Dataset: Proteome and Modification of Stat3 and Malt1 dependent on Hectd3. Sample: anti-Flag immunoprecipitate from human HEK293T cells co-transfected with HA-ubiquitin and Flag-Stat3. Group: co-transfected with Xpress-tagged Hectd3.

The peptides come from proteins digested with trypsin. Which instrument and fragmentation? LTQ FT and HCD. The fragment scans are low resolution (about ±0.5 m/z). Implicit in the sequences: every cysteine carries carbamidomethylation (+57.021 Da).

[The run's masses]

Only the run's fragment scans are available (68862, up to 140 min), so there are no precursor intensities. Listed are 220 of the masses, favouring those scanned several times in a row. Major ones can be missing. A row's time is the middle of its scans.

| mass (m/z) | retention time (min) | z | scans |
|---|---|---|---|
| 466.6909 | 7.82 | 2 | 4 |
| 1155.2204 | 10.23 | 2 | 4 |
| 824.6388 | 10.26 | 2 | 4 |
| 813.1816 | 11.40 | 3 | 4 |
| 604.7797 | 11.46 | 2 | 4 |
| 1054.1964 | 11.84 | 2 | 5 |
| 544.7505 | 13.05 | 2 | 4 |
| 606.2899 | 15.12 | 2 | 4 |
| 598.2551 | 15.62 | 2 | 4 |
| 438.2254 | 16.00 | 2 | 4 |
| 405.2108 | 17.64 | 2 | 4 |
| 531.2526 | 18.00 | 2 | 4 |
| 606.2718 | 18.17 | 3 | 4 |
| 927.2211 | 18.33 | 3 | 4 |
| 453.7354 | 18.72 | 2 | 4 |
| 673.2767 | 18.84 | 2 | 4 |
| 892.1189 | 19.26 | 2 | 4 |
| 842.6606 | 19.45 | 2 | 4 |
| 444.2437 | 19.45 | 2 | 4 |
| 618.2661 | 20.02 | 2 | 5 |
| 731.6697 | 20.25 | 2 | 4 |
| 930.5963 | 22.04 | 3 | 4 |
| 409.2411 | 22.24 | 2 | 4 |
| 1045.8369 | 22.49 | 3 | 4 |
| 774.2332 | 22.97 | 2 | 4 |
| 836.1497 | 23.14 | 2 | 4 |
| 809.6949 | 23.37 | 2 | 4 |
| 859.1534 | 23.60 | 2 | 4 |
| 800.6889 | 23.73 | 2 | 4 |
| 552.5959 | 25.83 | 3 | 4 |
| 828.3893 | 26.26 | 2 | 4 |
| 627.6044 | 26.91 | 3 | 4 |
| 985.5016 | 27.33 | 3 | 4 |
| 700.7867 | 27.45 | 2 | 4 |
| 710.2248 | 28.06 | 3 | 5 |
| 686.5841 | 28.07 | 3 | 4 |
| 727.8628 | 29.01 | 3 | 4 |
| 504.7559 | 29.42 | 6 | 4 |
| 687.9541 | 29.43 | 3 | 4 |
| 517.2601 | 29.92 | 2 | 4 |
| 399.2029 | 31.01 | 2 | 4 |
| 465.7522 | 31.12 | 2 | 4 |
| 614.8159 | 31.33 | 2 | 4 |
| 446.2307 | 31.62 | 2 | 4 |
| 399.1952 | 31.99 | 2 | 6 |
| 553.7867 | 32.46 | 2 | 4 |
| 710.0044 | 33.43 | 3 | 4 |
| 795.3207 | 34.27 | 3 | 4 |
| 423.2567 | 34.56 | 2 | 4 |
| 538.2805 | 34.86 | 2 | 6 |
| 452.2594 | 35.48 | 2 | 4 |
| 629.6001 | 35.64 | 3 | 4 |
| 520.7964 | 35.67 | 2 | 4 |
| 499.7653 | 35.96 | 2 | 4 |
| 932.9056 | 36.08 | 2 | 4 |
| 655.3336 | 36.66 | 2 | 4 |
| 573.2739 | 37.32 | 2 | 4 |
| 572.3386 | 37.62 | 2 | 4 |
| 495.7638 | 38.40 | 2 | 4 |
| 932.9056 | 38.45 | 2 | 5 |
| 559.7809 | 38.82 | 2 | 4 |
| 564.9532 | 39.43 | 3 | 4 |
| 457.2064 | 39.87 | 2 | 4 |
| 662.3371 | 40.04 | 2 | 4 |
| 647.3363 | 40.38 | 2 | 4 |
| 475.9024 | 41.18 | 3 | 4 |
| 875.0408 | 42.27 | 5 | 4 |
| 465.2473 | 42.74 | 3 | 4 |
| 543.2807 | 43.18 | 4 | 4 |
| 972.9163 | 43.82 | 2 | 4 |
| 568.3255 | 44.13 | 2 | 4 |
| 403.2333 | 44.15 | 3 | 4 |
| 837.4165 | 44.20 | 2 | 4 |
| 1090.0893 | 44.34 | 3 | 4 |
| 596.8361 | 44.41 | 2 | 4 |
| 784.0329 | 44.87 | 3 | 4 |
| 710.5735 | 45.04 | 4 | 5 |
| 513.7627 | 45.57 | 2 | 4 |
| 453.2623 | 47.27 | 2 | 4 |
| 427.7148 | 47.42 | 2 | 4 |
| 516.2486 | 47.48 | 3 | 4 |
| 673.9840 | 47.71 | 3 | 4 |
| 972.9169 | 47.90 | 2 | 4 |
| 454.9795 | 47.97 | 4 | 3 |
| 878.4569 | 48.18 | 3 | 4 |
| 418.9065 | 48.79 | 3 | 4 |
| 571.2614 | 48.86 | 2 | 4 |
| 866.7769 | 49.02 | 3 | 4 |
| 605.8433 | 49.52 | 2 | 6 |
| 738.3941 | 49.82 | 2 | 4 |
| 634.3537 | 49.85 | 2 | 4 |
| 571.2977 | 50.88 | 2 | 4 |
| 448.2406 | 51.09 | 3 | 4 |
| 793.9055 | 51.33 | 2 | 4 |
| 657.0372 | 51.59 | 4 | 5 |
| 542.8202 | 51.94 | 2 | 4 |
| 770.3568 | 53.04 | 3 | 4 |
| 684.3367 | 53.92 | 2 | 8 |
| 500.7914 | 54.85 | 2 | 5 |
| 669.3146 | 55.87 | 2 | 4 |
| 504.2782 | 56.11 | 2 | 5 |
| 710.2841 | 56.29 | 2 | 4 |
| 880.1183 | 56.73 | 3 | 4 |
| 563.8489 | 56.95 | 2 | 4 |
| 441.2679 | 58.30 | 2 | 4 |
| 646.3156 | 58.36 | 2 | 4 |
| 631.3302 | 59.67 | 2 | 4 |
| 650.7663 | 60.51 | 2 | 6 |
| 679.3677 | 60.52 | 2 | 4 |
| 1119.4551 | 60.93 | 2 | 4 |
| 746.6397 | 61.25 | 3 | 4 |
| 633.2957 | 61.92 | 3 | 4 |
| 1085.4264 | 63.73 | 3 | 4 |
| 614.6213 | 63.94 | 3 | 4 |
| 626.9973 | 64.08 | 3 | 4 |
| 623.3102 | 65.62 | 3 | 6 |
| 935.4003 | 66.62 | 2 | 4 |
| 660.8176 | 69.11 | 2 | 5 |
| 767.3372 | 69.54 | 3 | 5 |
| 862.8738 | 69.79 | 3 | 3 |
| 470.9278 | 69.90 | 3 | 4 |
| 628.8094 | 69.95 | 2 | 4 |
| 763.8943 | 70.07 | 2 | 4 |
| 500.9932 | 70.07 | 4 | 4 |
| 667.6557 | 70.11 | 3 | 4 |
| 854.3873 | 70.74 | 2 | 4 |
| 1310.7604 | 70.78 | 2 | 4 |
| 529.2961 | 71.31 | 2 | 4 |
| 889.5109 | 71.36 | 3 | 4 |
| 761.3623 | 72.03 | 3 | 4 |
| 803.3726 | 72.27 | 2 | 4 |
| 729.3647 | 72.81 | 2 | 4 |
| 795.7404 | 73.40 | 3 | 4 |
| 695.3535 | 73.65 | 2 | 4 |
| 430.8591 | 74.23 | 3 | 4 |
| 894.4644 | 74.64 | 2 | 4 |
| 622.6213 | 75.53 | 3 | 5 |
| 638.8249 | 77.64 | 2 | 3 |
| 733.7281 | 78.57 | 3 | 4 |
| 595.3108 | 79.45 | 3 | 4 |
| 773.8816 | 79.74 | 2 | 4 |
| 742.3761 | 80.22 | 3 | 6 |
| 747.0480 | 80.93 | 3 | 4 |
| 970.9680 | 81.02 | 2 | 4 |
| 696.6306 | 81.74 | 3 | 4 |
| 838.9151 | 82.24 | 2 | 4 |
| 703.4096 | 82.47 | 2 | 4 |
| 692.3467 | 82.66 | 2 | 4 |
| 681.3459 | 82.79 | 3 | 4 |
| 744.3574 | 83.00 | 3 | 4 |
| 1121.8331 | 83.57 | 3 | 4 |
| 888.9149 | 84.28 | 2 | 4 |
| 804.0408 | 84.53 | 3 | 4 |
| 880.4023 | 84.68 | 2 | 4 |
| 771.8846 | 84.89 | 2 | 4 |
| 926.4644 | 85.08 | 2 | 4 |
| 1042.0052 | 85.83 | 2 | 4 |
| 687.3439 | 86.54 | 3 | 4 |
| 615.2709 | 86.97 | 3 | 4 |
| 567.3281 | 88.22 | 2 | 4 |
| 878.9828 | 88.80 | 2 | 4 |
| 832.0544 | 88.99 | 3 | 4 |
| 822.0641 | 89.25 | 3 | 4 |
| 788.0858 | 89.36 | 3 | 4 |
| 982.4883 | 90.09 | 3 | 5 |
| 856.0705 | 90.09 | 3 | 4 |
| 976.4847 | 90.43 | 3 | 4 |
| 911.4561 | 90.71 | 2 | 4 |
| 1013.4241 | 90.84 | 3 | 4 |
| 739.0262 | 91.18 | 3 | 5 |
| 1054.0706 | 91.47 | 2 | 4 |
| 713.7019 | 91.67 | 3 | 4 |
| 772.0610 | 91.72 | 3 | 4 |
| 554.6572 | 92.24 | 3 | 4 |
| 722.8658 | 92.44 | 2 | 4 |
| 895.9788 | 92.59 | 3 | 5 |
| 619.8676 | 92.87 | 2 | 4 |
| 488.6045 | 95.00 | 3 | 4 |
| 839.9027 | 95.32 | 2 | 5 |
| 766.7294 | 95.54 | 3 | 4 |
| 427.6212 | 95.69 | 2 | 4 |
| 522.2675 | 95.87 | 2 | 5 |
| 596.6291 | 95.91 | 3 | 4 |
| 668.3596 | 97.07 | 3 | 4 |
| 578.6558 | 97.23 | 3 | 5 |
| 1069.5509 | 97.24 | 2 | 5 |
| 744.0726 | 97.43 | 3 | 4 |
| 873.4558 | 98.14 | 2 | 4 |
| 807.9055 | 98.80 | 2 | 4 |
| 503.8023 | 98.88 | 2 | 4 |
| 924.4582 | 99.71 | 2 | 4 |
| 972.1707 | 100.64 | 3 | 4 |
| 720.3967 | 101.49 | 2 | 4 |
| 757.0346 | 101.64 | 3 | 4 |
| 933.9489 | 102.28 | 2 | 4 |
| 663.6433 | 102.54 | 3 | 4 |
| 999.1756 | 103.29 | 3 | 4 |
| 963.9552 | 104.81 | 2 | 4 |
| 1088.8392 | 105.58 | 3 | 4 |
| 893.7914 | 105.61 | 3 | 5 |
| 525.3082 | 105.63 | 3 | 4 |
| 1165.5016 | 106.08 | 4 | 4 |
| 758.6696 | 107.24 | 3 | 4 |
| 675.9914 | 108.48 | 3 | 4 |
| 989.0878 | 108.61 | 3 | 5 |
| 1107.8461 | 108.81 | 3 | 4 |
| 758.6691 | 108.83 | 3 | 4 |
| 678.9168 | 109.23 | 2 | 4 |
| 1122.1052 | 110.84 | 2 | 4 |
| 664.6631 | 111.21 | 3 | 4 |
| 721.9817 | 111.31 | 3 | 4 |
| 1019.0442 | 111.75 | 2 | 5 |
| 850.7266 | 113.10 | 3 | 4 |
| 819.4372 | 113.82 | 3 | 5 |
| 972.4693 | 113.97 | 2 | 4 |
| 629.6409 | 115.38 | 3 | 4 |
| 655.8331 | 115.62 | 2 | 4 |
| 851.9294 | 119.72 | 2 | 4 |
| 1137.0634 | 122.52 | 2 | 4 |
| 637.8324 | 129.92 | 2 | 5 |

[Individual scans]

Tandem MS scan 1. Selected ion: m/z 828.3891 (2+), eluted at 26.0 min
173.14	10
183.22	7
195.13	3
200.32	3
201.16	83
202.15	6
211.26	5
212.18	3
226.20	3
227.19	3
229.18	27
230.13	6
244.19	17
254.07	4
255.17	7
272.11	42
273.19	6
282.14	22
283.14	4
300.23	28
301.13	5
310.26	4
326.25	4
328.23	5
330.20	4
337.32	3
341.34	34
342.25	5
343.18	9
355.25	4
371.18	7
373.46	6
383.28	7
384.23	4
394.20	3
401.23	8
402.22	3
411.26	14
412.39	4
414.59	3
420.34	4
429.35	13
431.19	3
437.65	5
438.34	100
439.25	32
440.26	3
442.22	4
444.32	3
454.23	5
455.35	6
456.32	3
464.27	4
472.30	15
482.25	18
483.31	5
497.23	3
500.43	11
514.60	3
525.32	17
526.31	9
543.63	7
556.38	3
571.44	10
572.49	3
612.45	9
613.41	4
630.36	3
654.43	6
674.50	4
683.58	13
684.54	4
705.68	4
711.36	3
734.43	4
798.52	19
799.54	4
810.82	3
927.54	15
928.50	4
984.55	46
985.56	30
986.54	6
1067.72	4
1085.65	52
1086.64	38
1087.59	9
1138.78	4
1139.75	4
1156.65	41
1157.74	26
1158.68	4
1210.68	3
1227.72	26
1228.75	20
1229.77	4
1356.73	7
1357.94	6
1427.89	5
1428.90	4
Assignment: EVAEAATGEDASSPPPK
Assignment confidence: 99%
Fragment assignments: 201.16 a2; 211.26 b2-H2O; 226.20 y2-H2O; 229.18 b2; 244.19 y2; 272.11 a3; 282.14 b3-H2O; 300.23 b3; 341.34 y3; 401.23 a4; 411.26 b4-H2O; 412.39 b4-H2O iso1; 420.34 y4-H2O; 429.35 b4; 438.34 y4; 439.25 y4 iso1; 464.27 y9(2+); 472.30 a5; 482.25 b5-H2O; 500.43 b5; 525.32 y5; 571.44 b6; 572.49 b6 iso1; 612.45 y6; 613.41 y6 iso1; 654.43 b7-H2O; 683.58 y7; 684.54 y7 iso1; 711.36 b8-H2O; 798.52 y8; 799.54 y8 iso1; 927.54 y9; 928.50 y9 iso1; 984.55 y10; 985.56 y10 iso1; 1085.65 y11; 1086.64 y11 iso1; 1156.65 y12; 1157.74 y12 iso1; 1210.68 y13-NH3; 1227.72 y13; 1228.75 y13 iso1; 1356.73 y14; 1427.89 y15; 1428.90 y15 iso1

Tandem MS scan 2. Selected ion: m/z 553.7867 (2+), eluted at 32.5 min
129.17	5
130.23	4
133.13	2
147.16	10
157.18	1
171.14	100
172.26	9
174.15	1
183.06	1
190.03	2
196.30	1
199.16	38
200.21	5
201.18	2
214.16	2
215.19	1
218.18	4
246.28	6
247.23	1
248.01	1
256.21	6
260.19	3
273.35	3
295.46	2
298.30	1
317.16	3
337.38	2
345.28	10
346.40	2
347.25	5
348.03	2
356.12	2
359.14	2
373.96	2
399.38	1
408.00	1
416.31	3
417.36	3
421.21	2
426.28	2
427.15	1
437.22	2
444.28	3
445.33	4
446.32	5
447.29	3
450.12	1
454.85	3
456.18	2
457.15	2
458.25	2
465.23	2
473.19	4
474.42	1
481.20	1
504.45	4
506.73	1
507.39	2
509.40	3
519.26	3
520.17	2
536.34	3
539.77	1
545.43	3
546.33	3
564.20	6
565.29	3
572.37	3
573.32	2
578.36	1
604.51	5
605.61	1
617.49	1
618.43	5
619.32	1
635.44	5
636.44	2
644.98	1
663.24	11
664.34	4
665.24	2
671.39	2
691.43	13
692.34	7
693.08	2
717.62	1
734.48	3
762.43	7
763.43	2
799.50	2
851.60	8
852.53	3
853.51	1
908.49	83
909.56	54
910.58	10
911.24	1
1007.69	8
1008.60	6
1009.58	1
Assignment: VVGCSCVVVK
Assignment confidence: 99%
Fragment assignments: 129.17 y1-H2O; 147.16 y1; 171.14 a2; 199.16 b2; 246.28 y2; 256.21 b3; 345.28 y3; 416.31 b4; 444.28 y4; 454.85 y8(2+); 604.51 y5; 605.61 y5 iso1; 663.24 b6; 664.34 b6 iso1; 691.43 y6; 692.34 y6 iso1; 762.43 b7; 763.43 b7 iso1; 851.60 y7; 852.53 y7 iso1; 908.49 y8; 909.56 y8 iso1; 1007.69 y9; 1008.60 y9 iso1

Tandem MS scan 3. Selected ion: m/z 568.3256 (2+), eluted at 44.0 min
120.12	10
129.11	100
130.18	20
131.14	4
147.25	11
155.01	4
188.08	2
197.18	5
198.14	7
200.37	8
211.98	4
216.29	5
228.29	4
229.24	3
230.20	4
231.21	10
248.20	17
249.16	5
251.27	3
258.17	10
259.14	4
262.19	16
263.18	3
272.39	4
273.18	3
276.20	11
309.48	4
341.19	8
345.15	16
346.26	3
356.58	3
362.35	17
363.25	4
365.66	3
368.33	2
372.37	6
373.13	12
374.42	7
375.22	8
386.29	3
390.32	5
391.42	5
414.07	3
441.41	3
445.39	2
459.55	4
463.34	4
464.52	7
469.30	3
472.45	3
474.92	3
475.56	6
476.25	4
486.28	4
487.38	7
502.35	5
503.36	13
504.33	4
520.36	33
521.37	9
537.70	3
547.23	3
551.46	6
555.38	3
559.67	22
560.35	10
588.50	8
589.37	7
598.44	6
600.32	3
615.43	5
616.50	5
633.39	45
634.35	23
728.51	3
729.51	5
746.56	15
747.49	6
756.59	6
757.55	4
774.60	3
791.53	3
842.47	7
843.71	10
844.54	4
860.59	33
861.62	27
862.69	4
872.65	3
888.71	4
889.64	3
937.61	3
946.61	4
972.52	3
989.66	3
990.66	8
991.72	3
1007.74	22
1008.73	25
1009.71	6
Assignment: KFNILGTNTK
Assignment confidence: 99%
Fragment assignments: 120.12 imm F; 129.11 y1-H2O; 147.25 y1; 230.20 y2-H2O; 231.21 y2-NH3; 248.20 y2; 258.17 b2-H2O; 276.20 b2; 362.35 a3 or y3; 372.37 b3-H2O; 390.32 b3; 463.34 y4; 502.35 y5-H2O; 503.36 b4; 520.36 y5; 521.37 y5 iso1; 559.67 precursor-H2O(2+); 598.44 b5-H2O; 615.43 y6-H2O; 633.39 y6; 634.35 y6 iso1; 728.51 y7-H2O; 729.51 y7-NH3; 746.56 y7; 747.49 y7 iso1; 756.59 b7-H2O; 774.60 b7; 860.59 y8; 990.66 y9-NH3; 991.72 y9-NH3 iso1; 1007.74 y9

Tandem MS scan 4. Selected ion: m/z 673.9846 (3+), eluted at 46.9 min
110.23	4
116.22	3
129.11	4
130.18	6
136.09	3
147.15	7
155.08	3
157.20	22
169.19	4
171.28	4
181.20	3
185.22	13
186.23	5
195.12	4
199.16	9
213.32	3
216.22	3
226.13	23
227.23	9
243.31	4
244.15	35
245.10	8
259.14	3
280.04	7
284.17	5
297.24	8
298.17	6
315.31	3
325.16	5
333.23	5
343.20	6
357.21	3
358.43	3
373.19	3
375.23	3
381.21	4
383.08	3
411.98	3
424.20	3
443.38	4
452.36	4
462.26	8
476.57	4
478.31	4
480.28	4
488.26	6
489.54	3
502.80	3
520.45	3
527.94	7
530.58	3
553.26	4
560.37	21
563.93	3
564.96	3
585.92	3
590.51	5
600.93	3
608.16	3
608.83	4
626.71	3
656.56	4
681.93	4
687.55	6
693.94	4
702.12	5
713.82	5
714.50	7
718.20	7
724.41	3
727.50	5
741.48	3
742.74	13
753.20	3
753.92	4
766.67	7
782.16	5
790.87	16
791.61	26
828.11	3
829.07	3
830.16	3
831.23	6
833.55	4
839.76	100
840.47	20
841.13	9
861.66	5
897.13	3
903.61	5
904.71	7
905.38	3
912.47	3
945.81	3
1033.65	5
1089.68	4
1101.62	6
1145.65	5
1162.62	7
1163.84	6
Assignment: ENVPPGPEVCITHQEGEK
Assignment confidence: 99%
Fragment assignments: 110.23 imm H; 147.15 y1; 226.13 b2-H2O; 244.15 b2; 333.23 y3; 343.20 b3; 462.26 y4; 560.37 y15(3+); 727.50 y6; 742.74 y13(2+); 790.87 y14(2+); 839.76 y15(2+); 1101.62 y9

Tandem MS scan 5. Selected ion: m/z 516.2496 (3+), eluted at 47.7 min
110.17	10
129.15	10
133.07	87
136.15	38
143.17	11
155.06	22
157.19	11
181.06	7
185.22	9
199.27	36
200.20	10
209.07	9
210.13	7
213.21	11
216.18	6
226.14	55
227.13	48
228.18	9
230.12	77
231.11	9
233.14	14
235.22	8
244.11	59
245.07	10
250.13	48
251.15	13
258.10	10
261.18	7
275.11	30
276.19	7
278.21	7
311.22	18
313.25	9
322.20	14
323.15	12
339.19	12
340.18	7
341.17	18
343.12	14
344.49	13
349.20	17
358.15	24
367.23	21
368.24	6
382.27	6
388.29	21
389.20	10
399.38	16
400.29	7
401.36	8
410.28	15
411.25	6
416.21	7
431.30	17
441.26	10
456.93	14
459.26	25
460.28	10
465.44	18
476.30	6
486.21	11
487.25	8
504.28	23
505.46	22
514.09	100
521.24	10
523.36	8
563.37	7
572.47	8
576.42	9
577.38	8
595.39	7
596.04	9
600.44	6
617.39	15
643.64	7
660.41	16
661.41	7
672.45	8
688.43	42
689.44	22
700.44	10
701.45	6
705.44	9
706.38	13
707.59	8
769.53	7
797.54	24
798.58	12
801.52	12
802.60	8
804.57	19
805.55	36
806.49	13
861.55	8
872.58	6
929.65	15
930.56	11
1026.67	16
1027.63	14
Assignment: DQNYPGAIAIHHPN
Assignment confidence: 99%
Fragment assignments: 110.17 imm H; 133.07 y1; 136.15 imm Y; 216.18 a2; 226.14 b2-H2O; 230.12 y2; 244.11 b2; 341.17 b3-NH3; 349.20 y3-H2O; 358.15 b3; 367.23 y3; 368.24 y3 iso1; 401.36 y7(2+); 465.44 y9(2+); 486.21 y4-H2O; 504.28 y4; 514.09 y10(2+); 521.24 b4; 595.39 y11(2+); 617.39 y5; 688.43 y6; 689.44 y6 iso1; 801.52 y7; 802.60 y7 iso1; 872.58 y8; 929.65 y9; 930.56 y9 iso1

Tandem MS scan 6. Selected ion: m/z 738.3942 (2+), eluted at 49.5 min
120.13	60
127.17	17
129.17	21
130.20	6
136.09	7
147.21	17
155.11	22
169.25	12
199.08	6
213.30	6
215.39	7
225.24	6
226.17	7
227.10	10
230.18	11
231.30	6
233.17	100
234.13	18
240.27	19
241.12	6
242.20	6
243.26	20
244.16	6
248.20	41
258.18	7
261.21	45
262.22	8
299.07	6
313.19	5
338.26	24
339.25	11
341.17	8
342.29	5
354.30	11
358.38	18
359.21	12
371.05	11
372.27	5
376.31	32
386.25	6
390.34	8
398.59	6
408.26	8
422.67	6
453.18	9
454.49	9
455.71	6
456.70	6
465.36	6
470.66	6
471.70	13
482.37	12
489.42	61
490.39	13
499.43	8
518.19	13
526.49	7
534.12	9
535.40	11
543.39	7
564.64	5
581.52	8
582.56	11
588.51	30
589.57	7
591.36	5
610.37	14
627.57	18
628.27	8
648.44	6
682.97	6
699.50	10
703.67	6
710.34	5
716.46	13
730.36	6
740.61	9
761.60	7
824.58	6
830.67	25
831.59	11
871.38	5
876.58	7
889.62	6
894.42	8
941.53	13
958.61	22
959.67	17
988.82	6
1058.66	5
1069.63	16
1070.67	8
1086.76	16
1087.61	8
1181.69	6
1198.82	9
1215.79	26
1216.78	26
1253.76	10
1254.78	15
Assignment: FLEQQNQVLQTK
Assignment confidence: 99%
Fragment assignments: 129.17 y1-H2O; 147.21 y1; 233.17 a2; 243.26 b2-H2O; 248.20 y2; 261.21 b2; 376.31 y3; 390.34 b3; 489.42 y4; 588.51 y5; 589.57 y5 iso1; 699.50 y6-NH3; 716.46 y6; 830.67 y7; 831.59 y7 iso1; 958.61 y8; 959.67 y8 iso1; 1069.63 y9-NH3; 1070.67 y9-NH3 iso1; 1086.76 y9; 1087.61 y9 iso1; 1215.79 y10

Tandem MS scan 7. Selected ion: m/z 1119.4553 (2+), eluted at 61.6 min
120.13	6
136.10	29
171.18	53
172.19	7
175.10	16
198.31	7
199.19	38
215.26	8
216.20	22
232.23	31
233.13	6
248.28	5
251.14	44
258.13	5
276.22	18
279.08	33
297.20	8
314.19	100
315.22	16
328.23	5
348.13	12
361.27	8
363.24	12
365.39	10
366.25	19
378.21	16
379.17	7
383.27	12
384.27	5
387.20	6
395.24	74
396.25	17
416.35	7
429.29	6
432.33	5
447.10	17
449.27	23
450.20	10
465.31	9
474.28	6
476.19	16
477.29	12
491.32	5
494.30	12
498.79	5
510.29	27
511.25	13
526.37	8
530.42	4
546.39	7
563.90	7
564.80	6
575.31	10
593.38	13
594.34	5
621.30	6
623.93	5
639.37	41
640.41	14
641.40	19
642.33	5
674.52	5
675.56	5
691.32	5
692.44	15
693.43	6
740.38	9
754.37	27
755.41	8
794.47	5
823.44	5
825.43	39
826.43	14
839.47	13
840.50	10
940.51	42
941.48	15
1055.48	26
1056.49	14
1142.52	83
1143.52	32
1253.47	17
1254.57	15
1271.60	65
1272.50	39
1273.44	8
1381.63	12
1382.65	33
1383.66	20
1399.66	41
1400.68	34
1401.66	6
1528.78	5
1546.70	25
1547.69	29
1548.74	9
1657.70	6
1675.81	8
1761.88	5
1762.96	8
Assignment: VVDYSQFQESDDADEDYGR
Assignment confidence: 99%
Fragment assignments: 120.13 imm F; 136.10 imm Y; 171.18 a2; 175.10 y1; 199.19 b2; 215.26 y2-NH3; 232.23 y2; 297.20 b3-NH3; 314.19 b3; 378.21 y3-NH3; 395.24 y3; 396.25 y3 iso1; 449.27 a4; 477.29 b4; 510.29 y4; 546.39 b5-H2O; 621.30 y5-H2O; 639.37 y5; 640.41 y5 iso1; 674.52 b6-H2O; 691.32 y12-H2O(2+); 692.44 b6; 693.43 b6 iso1; 754.37 y6; 755.41 y6 iso1; 825.43 y7; 826.43 y7 iso1; 839.47 b7; 940.51 y8; 941.48 y8 iso1; 1055.48 y9; 1056.49 y9 iso1; 1142.52 y10; 1143.52 y10 iso1; 1253.47 y11-H2O; 1271.60 y11; 1272.50 y11 iso1; 1381.63 y12-H2O; 1399.66 y12; 1400.68 y12 iso1; 1528.78 y13-H2O; 1546.70 y13; 1547.69 y13 iso1; 1657.70 y14-NH3; 1761.88 y15

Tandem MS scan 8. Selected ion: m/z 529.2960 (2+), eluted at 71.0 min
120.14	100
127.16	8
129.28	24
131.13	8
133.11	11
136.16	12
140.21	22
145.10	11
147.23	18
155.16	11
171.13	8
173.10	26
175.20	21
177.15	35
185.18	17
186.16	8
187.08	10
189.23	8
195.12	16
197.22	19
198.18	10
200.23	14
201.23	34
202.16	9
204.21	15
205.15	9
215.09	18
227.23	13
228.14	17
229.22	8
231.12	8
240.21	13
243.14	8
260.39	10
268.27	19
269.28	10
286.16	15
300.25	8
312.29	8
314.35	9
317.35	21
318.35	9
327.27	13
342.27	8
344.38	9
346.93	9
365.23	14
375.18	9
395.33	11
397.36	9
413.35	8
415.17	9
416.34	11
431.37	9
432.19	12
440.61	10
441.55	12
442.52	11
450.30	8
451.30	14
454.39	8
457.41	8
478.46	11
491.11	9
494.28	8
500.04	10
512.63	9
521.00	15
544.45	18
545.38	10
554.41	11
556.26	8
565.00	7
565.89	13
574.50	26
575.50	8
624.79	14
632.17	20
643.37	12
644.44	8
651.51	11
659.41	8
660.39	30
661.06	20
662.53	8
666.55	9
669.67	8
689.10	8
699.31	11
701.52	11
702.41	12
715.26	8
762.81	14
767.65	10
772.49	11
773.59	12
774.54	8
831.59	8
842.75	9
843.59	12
Assignment: [+42.0106]-ATAEVLNIGK
Assignment confidence: 90%
Fragment assignments: 147.23 y1; 197.22 b2-H2O; 204.21 y2; 215.09 b2; 268.27 b3-H2O; 286.16 b3; 300.25 y3-NH3; 317.35 y3; 415.17 b4; 431.37 y4; 544.45 y5; 772.49 y7; 843.59 y8

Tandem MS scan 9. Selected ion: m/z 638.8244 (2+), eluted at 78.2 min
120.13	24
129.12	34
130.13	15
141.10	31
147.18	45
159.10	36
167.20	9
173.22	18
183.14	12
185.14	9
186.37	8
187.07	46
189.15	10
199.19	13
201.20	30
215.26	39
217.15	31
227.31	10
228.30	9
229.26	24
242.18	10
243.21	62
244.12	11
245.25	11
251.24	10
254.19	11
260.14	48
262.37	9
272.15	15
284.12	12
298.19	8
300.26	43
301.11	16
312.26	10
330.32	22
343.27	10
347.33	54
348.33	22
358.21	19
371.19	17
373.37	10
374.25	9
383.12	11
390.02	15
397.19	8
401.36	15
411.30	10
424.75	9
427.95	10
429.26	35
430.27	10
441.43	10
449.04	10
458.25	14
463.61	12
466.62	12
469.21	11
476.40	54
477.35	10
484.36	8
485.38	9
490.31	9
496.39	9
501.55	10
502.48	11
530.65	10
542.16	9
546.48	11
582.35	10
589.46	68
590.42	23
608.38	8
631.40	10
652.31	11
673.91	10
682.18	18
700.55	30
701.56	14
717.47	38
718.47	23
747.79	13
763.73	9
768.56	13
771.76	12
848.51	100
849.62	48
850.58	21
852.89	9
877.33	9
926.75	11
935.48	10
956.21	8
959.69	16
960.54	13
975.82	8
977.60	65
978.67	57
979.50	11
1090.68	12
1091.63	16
Assignment: ADLEMQIESLK
Assignment confidence: 99%
Fragment assignments: 129.12 y1-H2O; 147.18 y1; 159.10 a2; 187.07 b2; 243.21 y2-NH3; 260.14 y2; 272.15 a3; 300.26 b3; 347.33 y3; 411.30 b4-H2O; 424.75 y7(2+); 429.26 b4; 430.27 b4 iso1; 476.40 y4; 477.35 y4 iso1; 589.46 y5; 590.42 y5 iso1; 717.47 y6; 718.47 y6 iso1; 848.51 y7; 849.62 y7 iso1; 977.60 y8; 1090.68 y9

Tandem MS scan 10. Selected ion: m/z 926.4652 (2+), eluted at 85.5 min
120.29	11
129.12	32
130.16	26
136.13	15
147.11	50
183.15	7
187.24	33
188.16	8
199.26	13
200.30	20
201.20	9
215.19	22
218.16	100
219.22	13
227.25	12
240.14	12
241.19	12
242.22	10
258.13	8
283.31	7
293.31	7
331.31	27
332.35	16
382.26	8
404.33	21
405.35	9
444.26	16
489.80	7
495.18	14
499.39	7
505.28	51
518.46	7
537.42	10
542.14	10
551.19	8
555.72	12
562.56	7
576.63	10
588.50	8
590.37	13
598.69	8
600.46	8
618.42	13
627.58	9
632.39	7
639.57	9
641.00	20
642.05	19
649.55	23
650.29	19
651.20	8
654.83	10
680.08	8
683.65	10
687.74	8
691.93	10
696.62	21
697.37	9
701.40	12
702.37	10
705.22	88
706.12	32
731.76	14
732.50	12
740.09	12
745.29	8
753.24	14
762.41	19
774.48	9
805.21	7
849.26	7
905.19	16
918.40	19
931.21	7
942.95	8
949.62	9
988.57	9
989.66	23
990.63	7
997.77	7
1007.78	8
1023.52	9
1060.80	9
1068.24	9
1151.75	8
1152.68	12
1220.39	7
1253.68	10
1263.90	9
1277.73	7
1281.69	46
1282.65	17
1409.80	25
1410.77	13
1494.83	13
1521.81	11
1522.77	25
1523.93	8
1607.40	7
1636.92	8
Assignment: TLNDMRQEYEQLIAK
Assignment confidence: 99%
Fragment assignments: 129.12 y1-H2O; 136.13 imm Y; 147.11 y1; 187.24 a2; 200.30 y2-H2O; 215.19 b2; 218.16 y2; 331.31 y3; 444.26 b4 or y4; 639.57 y10(2+); 641.00 b10(2+); 701.40 y6; 705.22 y11(2+) or b11(2+); 762.41 y12(2+); 988.57 b8; 1151.75 b9; 1277.73 y10; 1521.81 b12

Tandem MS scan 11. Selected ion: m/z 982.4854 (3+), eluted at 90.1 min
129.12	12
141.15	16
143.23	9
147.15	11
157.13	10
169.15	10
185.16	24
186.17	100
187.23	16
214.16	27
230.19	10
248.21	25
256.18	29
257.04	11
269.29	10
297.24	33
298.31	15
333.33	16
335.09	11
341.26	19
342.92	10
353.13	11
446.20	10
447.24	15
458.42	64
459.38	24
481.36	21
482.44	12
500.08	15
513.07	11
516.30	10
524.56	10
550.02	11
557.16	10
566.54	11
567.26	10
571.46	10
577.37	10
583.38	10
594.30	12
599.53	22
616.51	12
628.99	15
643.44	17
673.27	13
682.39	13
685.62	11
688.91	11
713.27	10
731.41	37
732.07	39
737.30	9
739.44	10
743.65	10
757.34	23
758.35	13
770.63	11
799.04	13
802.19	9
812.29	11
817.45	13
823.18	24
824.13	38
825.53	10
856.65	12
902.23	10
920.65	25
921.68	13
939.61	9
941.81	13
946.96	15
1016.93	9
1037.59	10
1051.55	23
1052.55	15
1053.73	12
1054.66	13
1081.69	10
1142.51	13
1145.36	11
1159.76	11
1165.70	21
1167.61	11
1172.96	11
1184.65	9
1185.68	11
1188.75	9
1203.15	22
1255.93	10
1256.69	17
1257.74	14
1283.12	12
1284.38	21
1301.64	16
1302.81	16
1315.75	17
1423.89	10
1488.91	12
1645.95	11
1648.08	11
Assignment: M[+15.9949]GQLGLGNQTDAVPSPAQIMYNGQPITK
Assignment confidence: 99%
Fragment assignments: 129.12 y1-H2O; 147.15 y1; 248.21 y2; 446.20 b4; 458.42 y4; 459.38 y4 iso1; 643.44 y6; 682.39 y12(2+); 739.44 y7-H2O; 743.65 b15(2+); 757.34 y7; 758.35 y7 iso1; 823.18 y15(2+); 920.65 y8; 921.68 y8 iso1; 1051.55 y9; 1052.55 y9 iso1; 1165.70 y22(2+); 1301.64 b13; 1302.81 b13 iso1

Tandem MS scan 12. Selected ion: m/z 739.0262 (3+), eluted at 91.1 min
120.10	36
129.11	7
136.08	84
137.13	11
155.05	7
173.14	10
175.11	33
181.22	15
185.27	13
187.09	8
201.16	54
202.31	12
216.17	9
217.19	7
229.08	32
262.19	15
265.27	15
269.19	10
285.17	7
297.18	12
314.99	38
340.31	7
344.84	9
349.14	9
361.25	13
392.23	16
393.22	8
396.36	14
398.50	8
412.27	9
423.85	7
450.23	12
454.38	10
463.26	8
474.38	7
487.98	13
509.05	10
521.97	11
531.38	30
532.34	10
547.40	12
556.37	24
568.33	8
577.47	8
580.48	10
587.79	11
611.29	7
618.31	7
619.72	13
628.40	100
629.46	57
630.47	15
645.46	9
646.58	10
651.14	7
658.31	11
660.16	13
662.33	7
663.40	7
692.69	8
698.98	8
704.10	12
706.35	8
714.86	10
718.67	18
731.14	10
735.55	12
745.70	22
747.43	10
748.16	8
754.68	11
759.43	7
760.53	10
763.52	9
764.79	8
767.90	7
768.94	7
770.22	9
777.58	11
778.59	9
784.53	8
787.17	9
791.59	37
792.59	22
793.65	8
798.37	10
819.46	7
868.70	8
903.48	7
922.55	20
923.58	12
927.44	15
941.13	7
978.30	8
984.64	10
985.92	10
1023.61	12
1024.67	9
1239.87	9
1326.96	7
Assignment: DLYANTVLSGGTTMYPGIADR
Assignment confidence: 99%
Fragment assignments: 136.08 imm Y; 175.11 y1; 181.22 y3(2+); 201.16 a2; 229.08 b2; 314.99 y6(2+); 361.25 y3; 392.23 b3; 396.36 y7(2+); 463.26 b4; 474.38 y4; 509.05 b10-H2O(2+); 531.38 y5; 532.34 y5 iso1; 577.47 b5; 619.72 y12(2+); 628.40 y6; 663.40 y13(2+); 704.10 b14-H2O(2+); 759.43 b7-H2O; 777.58 b7; 791.59 y7; 792.59 y7 iso1; 903.48 y18-H2O(2+); 922.55 y8; 923.58 y8 iso1; 1023.61 y9; 1024.67 y9 iso1

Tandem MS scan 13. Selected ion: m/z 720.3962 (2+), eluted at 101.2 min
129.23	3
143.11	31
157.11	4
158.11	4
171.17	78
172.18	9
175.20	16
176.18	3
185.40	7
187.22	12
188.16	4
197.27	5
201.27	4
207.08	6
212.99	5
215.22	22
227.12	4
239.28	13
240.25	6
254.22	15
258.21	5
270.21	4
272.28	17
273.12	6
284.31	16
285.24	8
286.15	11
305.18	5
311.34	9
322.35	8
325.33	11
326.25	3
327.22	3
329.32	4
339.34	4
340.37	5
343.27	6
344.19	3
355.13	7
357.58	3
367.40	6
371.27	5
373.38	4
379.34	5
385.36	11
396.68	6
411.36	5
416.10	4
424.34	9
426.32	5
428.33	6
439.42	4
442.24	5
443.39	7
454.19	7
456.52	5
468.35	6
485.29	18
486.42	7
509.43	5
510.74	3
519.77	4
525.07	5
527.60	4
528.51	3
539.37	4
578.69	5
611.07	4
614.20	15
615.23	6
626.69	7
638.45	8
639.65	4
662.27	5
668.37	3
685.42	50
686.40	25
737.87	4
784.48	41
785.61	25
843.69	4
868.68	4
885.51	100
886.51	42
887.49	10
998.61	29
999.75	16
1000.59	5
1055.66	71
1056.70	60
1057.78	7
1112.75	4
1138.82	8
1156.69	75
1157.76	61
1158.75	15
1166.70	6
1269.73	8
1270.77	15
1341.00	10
Assignment: VALTGLTVAEYFR
Assignment confidence: 99%
Fragment assignments: 143.11 a2; 157.11 y1-H2O; 158.11 y1-NH3; 171.17 b2; 175.20 y1; 284.31 b3; 305.18 y2-NH3; 322.35 y2; 367.40 b4-H2O; 385.36 b4; 424.34 b5-H2O; 442.24 b5; 443.39 y7(2+); 468.35 y3-NH3; 485.29 y3; 486.42 y3 iso1; 614.20 y4; 615.23 y4 iso1; 638.45 b7-H2O; 668.37 y5-NH3; 685.42 y5; 686.40 y5 iso1; 784.48 y6; 785.61 y6 iso1; 885.51 y7; 886.51 y7 iso1; 998.61 y8; 999.75 y8 iso1; 1055.66 y9; 1156.69 y10; 1157.76 y10 iso1; 1269.73 y11

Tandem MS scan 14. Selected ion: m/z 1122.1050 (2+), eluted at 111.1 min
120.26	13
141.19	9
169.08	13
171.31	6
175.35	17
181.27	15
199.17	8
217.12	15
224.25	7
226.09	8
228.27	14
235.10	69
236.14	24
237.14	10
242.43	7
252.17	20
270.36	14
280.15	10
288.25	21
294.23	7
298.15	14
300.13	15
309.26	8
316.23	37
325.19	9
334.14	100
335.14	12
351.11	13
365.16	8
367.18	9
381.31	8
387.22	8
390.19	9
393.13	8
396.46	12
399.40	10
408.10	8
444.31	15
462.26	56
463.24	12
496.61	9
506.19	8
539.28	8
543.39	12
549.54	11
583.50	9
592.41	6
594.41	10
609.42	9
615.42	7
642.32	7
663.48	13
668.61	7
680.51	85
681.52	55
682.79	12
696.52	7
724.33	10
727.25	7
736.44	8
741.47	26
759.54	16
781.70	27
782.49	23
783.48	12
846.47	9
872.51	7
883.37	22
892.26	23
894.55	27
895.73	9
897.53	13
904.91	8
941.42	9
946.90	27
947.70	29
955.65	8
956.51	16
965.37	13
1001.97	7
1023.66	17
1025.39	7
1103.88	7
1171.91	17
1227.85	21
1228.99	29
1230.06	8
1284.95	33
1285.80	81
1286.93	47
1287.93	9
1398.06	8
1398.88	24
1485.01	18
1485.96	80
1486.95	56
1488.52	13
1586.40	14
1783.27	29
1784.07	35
Assignment: M[+15.9949]SVQPTVSLGGFEITPPVVLR
Assignment confidence: 99%
Fragment assignments: 120.26 imm F; 175.35 y1; 217.12 b2-H2O; 235.10 b2; 270.36 y2-H2O; 288.25 y2; 316.23 b3-H2O; 334.14 b3; 387.22 y3; 444.31 b4-H2O; 462.26 b4; 463.24 b4 iso1; 583.50 y5; 642.32 b6-H2O; 663.48 y6-NH3; 680.51 y6; 741.47 b7-H2O; 759.54 b7; 781.70 y7; 846.47 b8; 894.55 y8; 895.73 y8 iso1; 941.42 b9-H2O; 955.65 y18(2+); 1023.66 y9; 1227.85 y11; 1284.95 y12; 1398.06 y13; 1485.01 y14

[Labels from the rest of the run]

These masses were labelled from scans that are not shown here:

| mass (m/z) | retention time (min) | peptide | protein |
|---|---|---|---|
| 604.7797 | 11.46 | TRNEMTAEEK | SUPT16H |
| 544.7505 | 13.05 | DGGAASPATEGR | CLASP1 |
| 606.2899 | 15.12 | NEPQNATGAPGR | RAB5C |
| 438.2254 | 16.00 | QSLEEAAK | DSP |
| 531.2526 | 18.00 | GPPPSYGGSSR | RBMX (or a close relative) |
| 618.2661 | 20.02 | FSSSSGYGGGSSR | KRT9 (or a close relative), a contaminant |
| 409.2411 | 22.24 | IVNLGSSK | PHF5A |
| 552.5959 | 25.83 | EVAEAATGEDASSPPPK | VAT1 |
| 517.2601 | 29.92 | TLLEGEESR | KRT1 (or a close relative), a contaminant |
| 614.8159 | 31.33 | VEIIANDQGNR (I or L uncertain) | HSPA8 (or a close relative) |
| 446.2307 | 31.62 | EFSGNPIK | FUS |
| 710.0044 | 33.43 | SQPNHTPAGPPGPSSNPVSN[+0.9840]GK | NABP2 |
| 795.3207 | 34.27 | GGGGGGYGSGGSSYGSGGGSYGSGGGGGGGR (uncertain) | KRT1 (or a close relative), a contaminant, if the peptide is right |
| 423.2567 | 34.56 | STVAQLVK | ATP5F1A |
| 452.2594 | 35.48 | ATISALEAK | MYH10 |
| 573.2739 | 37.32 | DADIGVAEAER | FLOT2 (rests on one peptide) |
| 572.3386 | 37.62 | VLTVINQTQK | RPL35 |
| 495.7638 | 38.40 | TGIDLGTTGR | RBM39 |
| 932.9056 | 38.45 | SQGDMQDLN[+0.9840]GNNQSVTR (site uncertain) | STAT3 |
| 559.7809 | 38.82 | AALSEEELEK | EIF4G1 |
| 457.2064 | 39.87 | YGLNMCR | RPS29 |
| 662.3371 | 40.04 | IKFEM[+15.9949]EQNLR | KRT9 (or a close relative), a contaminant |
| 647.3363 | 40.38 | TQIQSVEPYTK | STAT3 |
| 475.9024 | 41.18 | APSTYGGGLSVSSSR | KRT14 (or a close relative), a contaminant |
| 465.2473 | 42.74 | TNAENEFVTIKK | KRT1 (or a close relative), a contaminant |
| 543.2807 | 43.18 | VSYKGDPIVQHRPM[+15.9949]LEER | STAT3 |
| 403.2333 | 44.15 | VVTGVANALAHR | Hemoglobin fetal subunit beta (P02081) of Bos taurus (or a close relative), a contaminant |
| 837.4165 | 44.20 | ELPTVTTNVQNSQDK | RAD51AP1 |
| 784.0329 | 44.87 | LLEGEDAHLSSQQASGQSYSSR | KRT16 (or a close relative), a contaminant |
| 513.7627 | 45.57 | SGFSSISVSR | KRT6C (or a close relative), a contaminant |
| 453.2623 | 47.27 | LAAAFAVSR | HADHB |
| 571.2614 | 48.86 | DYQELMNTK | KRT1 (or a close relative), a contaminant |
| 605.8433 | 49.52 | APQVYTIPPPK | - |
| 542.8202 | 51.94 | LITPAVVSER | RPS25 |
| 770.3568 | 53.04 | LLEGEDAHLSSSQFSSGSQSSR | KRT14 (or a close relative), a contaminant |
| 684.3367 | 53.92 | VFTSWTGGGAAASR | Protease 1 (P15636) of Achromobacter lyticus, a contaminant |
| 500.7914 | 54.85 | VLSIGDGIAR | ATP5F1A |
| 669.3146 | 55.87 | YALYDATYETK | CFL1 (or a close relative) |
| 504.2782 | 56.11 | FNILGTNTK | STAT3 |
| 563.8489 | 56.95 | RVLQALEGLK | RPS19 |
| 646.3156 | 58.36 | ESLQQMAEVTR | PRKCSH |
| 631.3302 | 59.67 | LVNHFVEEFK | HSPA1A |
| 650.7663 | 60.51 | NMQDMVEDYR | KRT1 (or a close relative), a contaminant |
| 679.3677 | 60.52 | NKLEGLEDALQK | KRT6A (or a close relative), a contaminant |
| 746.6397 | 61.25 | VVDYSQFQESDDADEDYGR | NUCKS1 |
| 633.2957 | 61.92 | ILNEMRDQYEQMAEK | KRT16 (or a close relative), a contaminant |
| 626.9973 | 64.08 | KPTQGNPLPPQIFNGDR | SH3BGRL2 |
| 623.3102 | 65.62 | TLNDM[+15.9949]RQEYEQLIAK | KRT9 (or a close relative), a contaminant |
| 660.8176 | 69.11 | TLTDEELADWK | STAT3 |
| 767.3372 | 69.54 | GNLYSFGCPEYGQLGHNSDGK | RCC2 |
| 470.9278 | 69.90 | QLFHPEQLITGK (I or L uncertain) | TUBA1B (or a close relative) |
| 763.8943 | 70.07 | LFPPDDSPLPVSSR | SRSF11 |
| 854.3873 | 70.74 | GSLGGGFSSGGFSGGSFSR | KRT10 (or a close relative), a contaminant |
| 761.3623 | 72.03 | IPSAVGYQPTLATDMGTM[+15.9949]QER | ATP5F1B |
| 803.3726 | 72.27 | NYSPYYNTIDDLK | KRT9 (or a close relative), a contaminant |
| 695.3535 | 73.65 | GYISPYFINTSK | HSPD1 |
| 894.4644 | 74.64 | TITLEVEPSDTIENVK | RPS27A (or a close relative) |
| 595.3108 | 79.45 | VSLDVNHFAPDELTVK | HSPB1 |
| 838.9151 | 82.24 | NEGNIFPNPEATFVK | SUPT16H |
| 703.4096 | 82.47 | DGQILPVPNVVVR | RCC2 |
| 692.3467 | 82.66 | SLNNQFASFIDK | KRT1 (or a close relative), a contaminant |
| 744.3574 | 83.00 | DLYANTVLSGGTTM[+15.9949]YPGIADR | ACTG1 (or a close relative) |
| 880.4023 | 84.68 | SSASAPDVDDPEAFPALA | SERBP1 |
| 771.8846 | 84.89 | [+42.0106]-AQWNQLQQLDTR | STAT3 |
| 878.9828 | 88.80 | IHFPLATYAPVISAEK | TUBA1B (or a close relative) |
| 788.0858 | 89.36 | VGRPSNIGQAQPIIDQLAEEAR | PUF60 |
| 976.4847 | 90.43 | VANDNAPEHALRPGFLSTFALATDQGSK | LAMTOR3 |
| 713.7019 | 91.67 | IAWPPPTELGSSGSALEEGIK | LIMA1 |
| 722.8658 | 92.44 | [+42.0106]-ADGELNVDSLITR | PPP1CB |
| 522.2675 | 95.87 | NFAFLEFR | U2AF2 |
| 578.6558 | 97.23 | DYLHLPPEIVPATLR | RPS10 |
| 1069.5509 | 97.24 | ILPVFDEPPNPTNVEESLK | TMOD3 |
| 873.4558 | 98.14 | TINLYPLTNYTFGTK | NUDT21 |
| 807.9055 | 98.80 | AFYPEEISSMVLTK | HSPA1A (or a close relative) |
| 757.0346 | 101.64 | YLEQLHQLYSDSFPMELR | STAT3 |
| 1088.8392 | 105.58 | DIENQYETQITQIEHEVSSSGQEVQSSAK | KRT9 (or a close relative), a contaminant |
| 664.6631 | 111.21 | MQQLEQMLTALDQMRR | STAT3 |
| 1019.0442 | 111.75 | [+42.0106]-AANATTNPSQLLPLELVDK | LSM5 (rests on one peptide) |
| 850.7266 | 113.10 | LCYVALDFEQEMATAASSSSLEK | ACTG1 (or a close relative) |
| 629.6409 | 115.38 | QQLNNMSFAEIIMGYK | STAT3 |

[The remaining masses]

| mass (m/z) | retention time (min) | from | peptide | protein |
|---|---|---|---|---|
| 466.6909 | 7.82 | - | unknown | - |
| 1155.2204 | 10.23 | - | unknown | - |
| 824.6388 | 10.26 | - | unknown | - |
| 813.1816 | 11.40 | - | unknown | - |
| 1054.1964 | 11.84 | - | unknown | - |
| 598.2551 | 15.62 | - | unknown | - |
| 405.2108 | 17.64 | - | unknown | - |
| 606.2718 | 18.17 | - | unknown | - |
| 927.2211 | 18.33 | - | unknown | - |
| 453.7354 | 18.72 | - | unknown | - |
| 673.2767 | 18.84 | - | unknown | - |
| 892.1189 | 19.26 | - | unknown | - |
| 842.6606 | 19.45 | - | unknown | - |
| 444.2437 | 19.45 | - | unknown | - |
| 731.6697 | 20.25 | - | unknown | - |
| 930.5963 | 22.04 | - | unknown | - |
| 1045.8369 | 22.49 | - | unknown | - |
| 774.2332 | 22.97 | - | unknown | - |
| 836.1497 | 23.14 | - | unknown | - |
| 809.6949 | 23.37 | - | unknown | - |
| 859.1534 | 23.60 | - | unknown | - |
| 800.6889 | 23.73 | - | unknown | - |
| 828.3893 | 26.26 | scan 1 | EVAEAATGEDASSPPPK | VAT1 |
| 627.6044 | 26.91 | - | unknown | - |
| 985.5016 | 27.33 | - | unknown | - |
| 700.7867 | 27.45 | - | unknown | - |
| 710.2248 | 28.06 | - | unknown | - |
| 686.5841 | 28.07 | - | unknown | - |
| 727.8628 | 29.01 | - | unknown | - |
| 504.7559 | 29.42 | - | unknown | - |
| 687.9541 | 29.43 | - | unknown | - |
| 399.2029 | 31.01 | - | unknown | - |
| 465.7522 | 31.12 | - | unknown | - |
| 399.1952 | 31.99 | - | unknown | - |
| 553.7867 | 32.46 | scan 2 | VVGCSCVVVK | RPS12 |
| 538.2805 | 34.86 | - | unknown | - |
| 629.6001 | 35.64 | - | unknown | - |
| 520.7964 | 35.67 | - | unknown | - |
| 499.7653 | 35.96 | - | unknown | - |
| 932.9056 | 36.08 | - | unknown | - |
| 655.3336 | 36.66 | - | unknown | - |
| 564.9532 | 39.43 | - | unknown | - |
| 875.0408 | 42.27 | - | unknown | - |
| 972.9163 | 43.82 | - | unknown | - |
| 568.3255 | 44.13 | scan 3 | KFNILGTNTK | STAT3 |
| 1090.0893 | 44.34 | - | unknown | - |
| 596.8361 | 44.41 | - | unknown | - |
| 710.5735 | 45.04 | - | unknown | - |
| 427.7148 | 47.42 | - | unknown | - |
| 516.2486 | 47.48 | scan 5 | DQNYPGAIAIHHPN | Protease 1 (P15636) of Achromobacter lyticus, a contaminant |
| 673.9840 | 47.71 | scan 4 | ENVPPGPEVCITHQEGEK | LIMA1 |
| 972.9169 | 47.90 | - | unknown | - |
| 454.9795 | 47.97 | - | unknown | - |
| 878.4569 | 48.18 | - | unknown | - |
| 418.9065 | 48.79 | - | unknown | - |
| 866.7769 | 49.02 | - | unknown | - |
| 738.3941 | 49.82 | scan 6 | FLEQQNQVLQTK | KRT1 (or a close relative), a contaminant |
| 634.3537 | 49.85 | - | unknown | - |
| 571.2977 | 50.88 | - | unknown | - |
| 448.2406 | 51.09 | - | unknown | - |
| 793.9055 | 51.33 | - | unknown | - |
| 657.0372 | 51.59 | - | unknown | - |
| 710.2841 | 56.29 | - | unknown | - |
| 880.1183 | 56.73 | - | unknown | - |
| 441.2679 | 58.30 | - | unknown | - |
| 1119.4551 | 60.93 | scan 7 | VVDYSQFQESDDADEDYGR | NUCKS1 |
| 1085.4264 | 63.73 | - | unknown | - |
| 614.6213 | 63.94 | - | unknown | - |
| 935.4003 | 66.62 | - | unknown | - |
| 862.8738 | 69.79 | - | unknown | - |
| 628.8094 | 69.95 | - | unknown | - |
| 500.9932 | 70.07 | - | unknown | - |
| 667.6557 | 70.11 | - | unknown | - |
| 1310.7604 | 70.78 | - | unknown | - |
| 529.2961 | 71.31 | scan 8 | [+42.0106]-ATAEVLNIGK | PAICS |
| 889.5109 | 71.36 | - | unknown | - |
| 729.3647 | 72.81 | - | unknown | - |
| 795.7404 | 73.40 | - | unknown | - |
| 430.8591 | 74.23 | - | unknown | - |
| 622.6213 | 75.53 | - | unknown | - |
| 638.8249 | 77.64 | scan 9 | ADLEMQIESLK | KRT14 (or a close relative), a contaminant |
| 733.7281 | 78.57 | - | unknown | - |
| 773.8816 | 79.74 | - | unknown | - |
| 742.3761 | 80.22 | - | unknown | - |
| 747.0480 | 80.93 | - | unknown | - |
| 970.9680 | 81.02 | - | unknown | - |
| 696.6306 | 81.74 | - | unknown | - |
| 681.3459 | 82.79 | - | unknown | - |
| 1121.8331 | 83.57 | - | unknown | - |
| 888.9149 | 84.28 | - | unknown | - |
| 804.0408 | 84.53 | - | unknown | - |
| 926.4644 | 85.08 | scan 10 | TLNDMRQEYEQLIAK | KRT9 (or a close relative), a contaminant |
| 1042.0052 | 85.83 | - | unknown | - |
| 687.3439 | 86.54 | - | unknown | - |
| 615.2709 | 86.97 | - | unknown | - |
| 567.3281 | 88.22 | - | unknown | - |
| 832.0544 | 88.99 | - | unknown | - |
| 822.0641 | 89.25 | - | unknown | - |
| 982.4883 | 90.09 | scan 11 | M[+15.9949]GQLGLGNQTDAVPSPAQIMYNGQPITK | RCC2 |
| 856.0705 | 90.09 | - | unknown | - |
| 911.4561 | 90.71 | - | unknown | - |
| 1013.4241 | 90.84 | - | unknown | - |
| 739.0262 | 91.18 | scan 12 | DLYANTVLSGGTTMYPGIADR | ACTG1 (or a close relative) |
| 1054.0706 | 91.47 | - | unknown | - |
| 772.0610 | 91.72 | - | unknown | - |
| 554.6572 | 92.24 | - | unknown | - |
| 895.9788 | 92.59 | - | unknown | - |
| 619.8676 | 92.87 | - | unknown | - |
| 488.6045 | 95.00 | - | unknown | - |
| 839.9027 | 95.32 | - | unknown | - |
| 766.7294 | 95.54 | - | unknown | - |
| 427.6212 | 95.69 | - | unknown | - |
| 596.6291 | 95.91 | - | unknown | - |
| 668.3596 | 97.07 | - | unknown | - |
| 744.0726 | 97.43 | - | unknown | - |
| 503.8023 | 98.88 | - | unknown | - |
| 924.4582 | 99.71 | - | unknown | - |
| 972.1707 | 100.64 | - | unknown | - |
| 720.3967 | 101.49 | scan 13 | VALTGLTVAEYFR | ATP5F1B |
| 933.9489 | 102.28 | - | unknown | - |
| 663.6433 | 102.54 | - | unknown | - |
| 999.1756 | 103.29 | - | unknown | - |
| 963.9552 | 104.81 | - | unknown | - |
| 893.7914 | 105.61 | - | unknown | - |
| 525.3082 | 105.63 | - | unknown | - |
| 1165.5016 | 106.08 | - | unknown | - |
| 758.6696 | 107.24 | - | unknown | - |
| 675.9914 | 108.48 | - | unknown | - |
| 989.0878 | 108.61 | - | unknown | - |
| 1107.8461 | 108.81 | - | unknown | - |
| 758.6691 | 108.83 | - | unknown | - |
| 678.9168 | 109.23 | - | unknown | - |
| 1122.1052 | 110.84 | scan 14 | M[+15.9949]SVQPTVSLGGFEITPPVVLR | NPM1 |
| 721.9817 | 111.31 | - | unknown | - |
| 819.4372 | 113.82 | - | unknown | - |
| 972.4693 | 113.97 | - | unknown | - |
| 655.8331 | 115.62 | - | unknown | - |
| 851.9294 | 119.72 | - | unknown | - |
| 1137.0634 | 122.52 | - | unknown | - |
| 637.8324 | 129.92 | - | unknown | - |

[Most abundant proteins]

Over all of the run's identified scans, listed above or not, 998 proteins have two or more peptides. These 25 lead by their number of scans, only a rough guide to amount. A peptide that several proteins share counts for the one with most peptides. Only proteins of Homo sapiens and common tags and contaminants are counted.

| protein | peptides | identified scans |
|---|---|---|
| Signal transducer and activator of transcription 3 (STAT3, P40763) | 70 | 444 |
| Keratin, type II cytoskeletal 1 (KRT1, P04264), a common contaminant | 56 | 156 |
| Keratin, type I cytoskeletal 9 (KRT9, P35527), a common contaminant | 35 | 127 |
| Actin, cytoplasmic 2 (ACTG1, P63261) | 21 | 91 |
| ATP synthase F(1) complex subunit beta, mitochondrial (ATP5F1B, P06576) | 24 | 87 |
| Nuclear ubiquitous casein and cyclin-dependent kinase substrate 1 (NUCKS1, Q9H1E3) | 23 | 77 |
| Heat shock cognate 71 kDa protein (HSPA8, P11142) | 30 | 73 |
| Keratin, type I cytoskeletal 16 (KRT16, P08779), a common contaminant | 39 | 71 |
| Keratin, type II cytoskeletal 6A (KRT6A, P02538), a common contaminant | 36 | 69 |
| Desmoplakin (DSP, P15924) | 60 | 65 |
| DNA damage-binding protein 1 (DDB1, Q16531) | 39 | 57 |
| Hornerin (HRNR, Q86YZ3), a common contaminant | 36 | 56 |
| Protein RCC2 (RCC2, Q9P258) | 29 | 56 |
| Nucleolin (NCL, P19338) | 35 | 54 |
| ATP synthase F(1) complex subunit alpha, mitochondrial (ATP5F1A, P25705) | 24 | 54 |
| SERPINE1 mRNA-binding protein 1 (SERBP1, Q8NC51) | 23 | 53 |
| Heat shock 70 kDa protein 1A (HSPA1A, P0DMV8) | 23 | 50 |
| Keratin, type II cytoskeletal 2 epidermal (KRT2, P35908), a common contaminant | 25 | 43 |
| Polyadenylate-binding protein 1 (PABPC1, P11940) | 26 | 41 |
| Vimentin (VIM, P08670) | 23 | 41 |
| Keratin, type I cytoskeletal 10 (KRT10, P13645), a common contaminant | 24 | 40 |
| Putative RNA-binding protein Luc7-like 2 (LUC7L2, Q9Y383) | 17 | 40 |
| Endoplasmic reticulum chaperone BiP (HSPA5, P11021) | 25 | 39 |
| Tropomodulin-3 (TMOD3, Q9NYL9) | 17 | 39 |
| Nucleophosmin (NPM1, P06748) | 13 | 39 |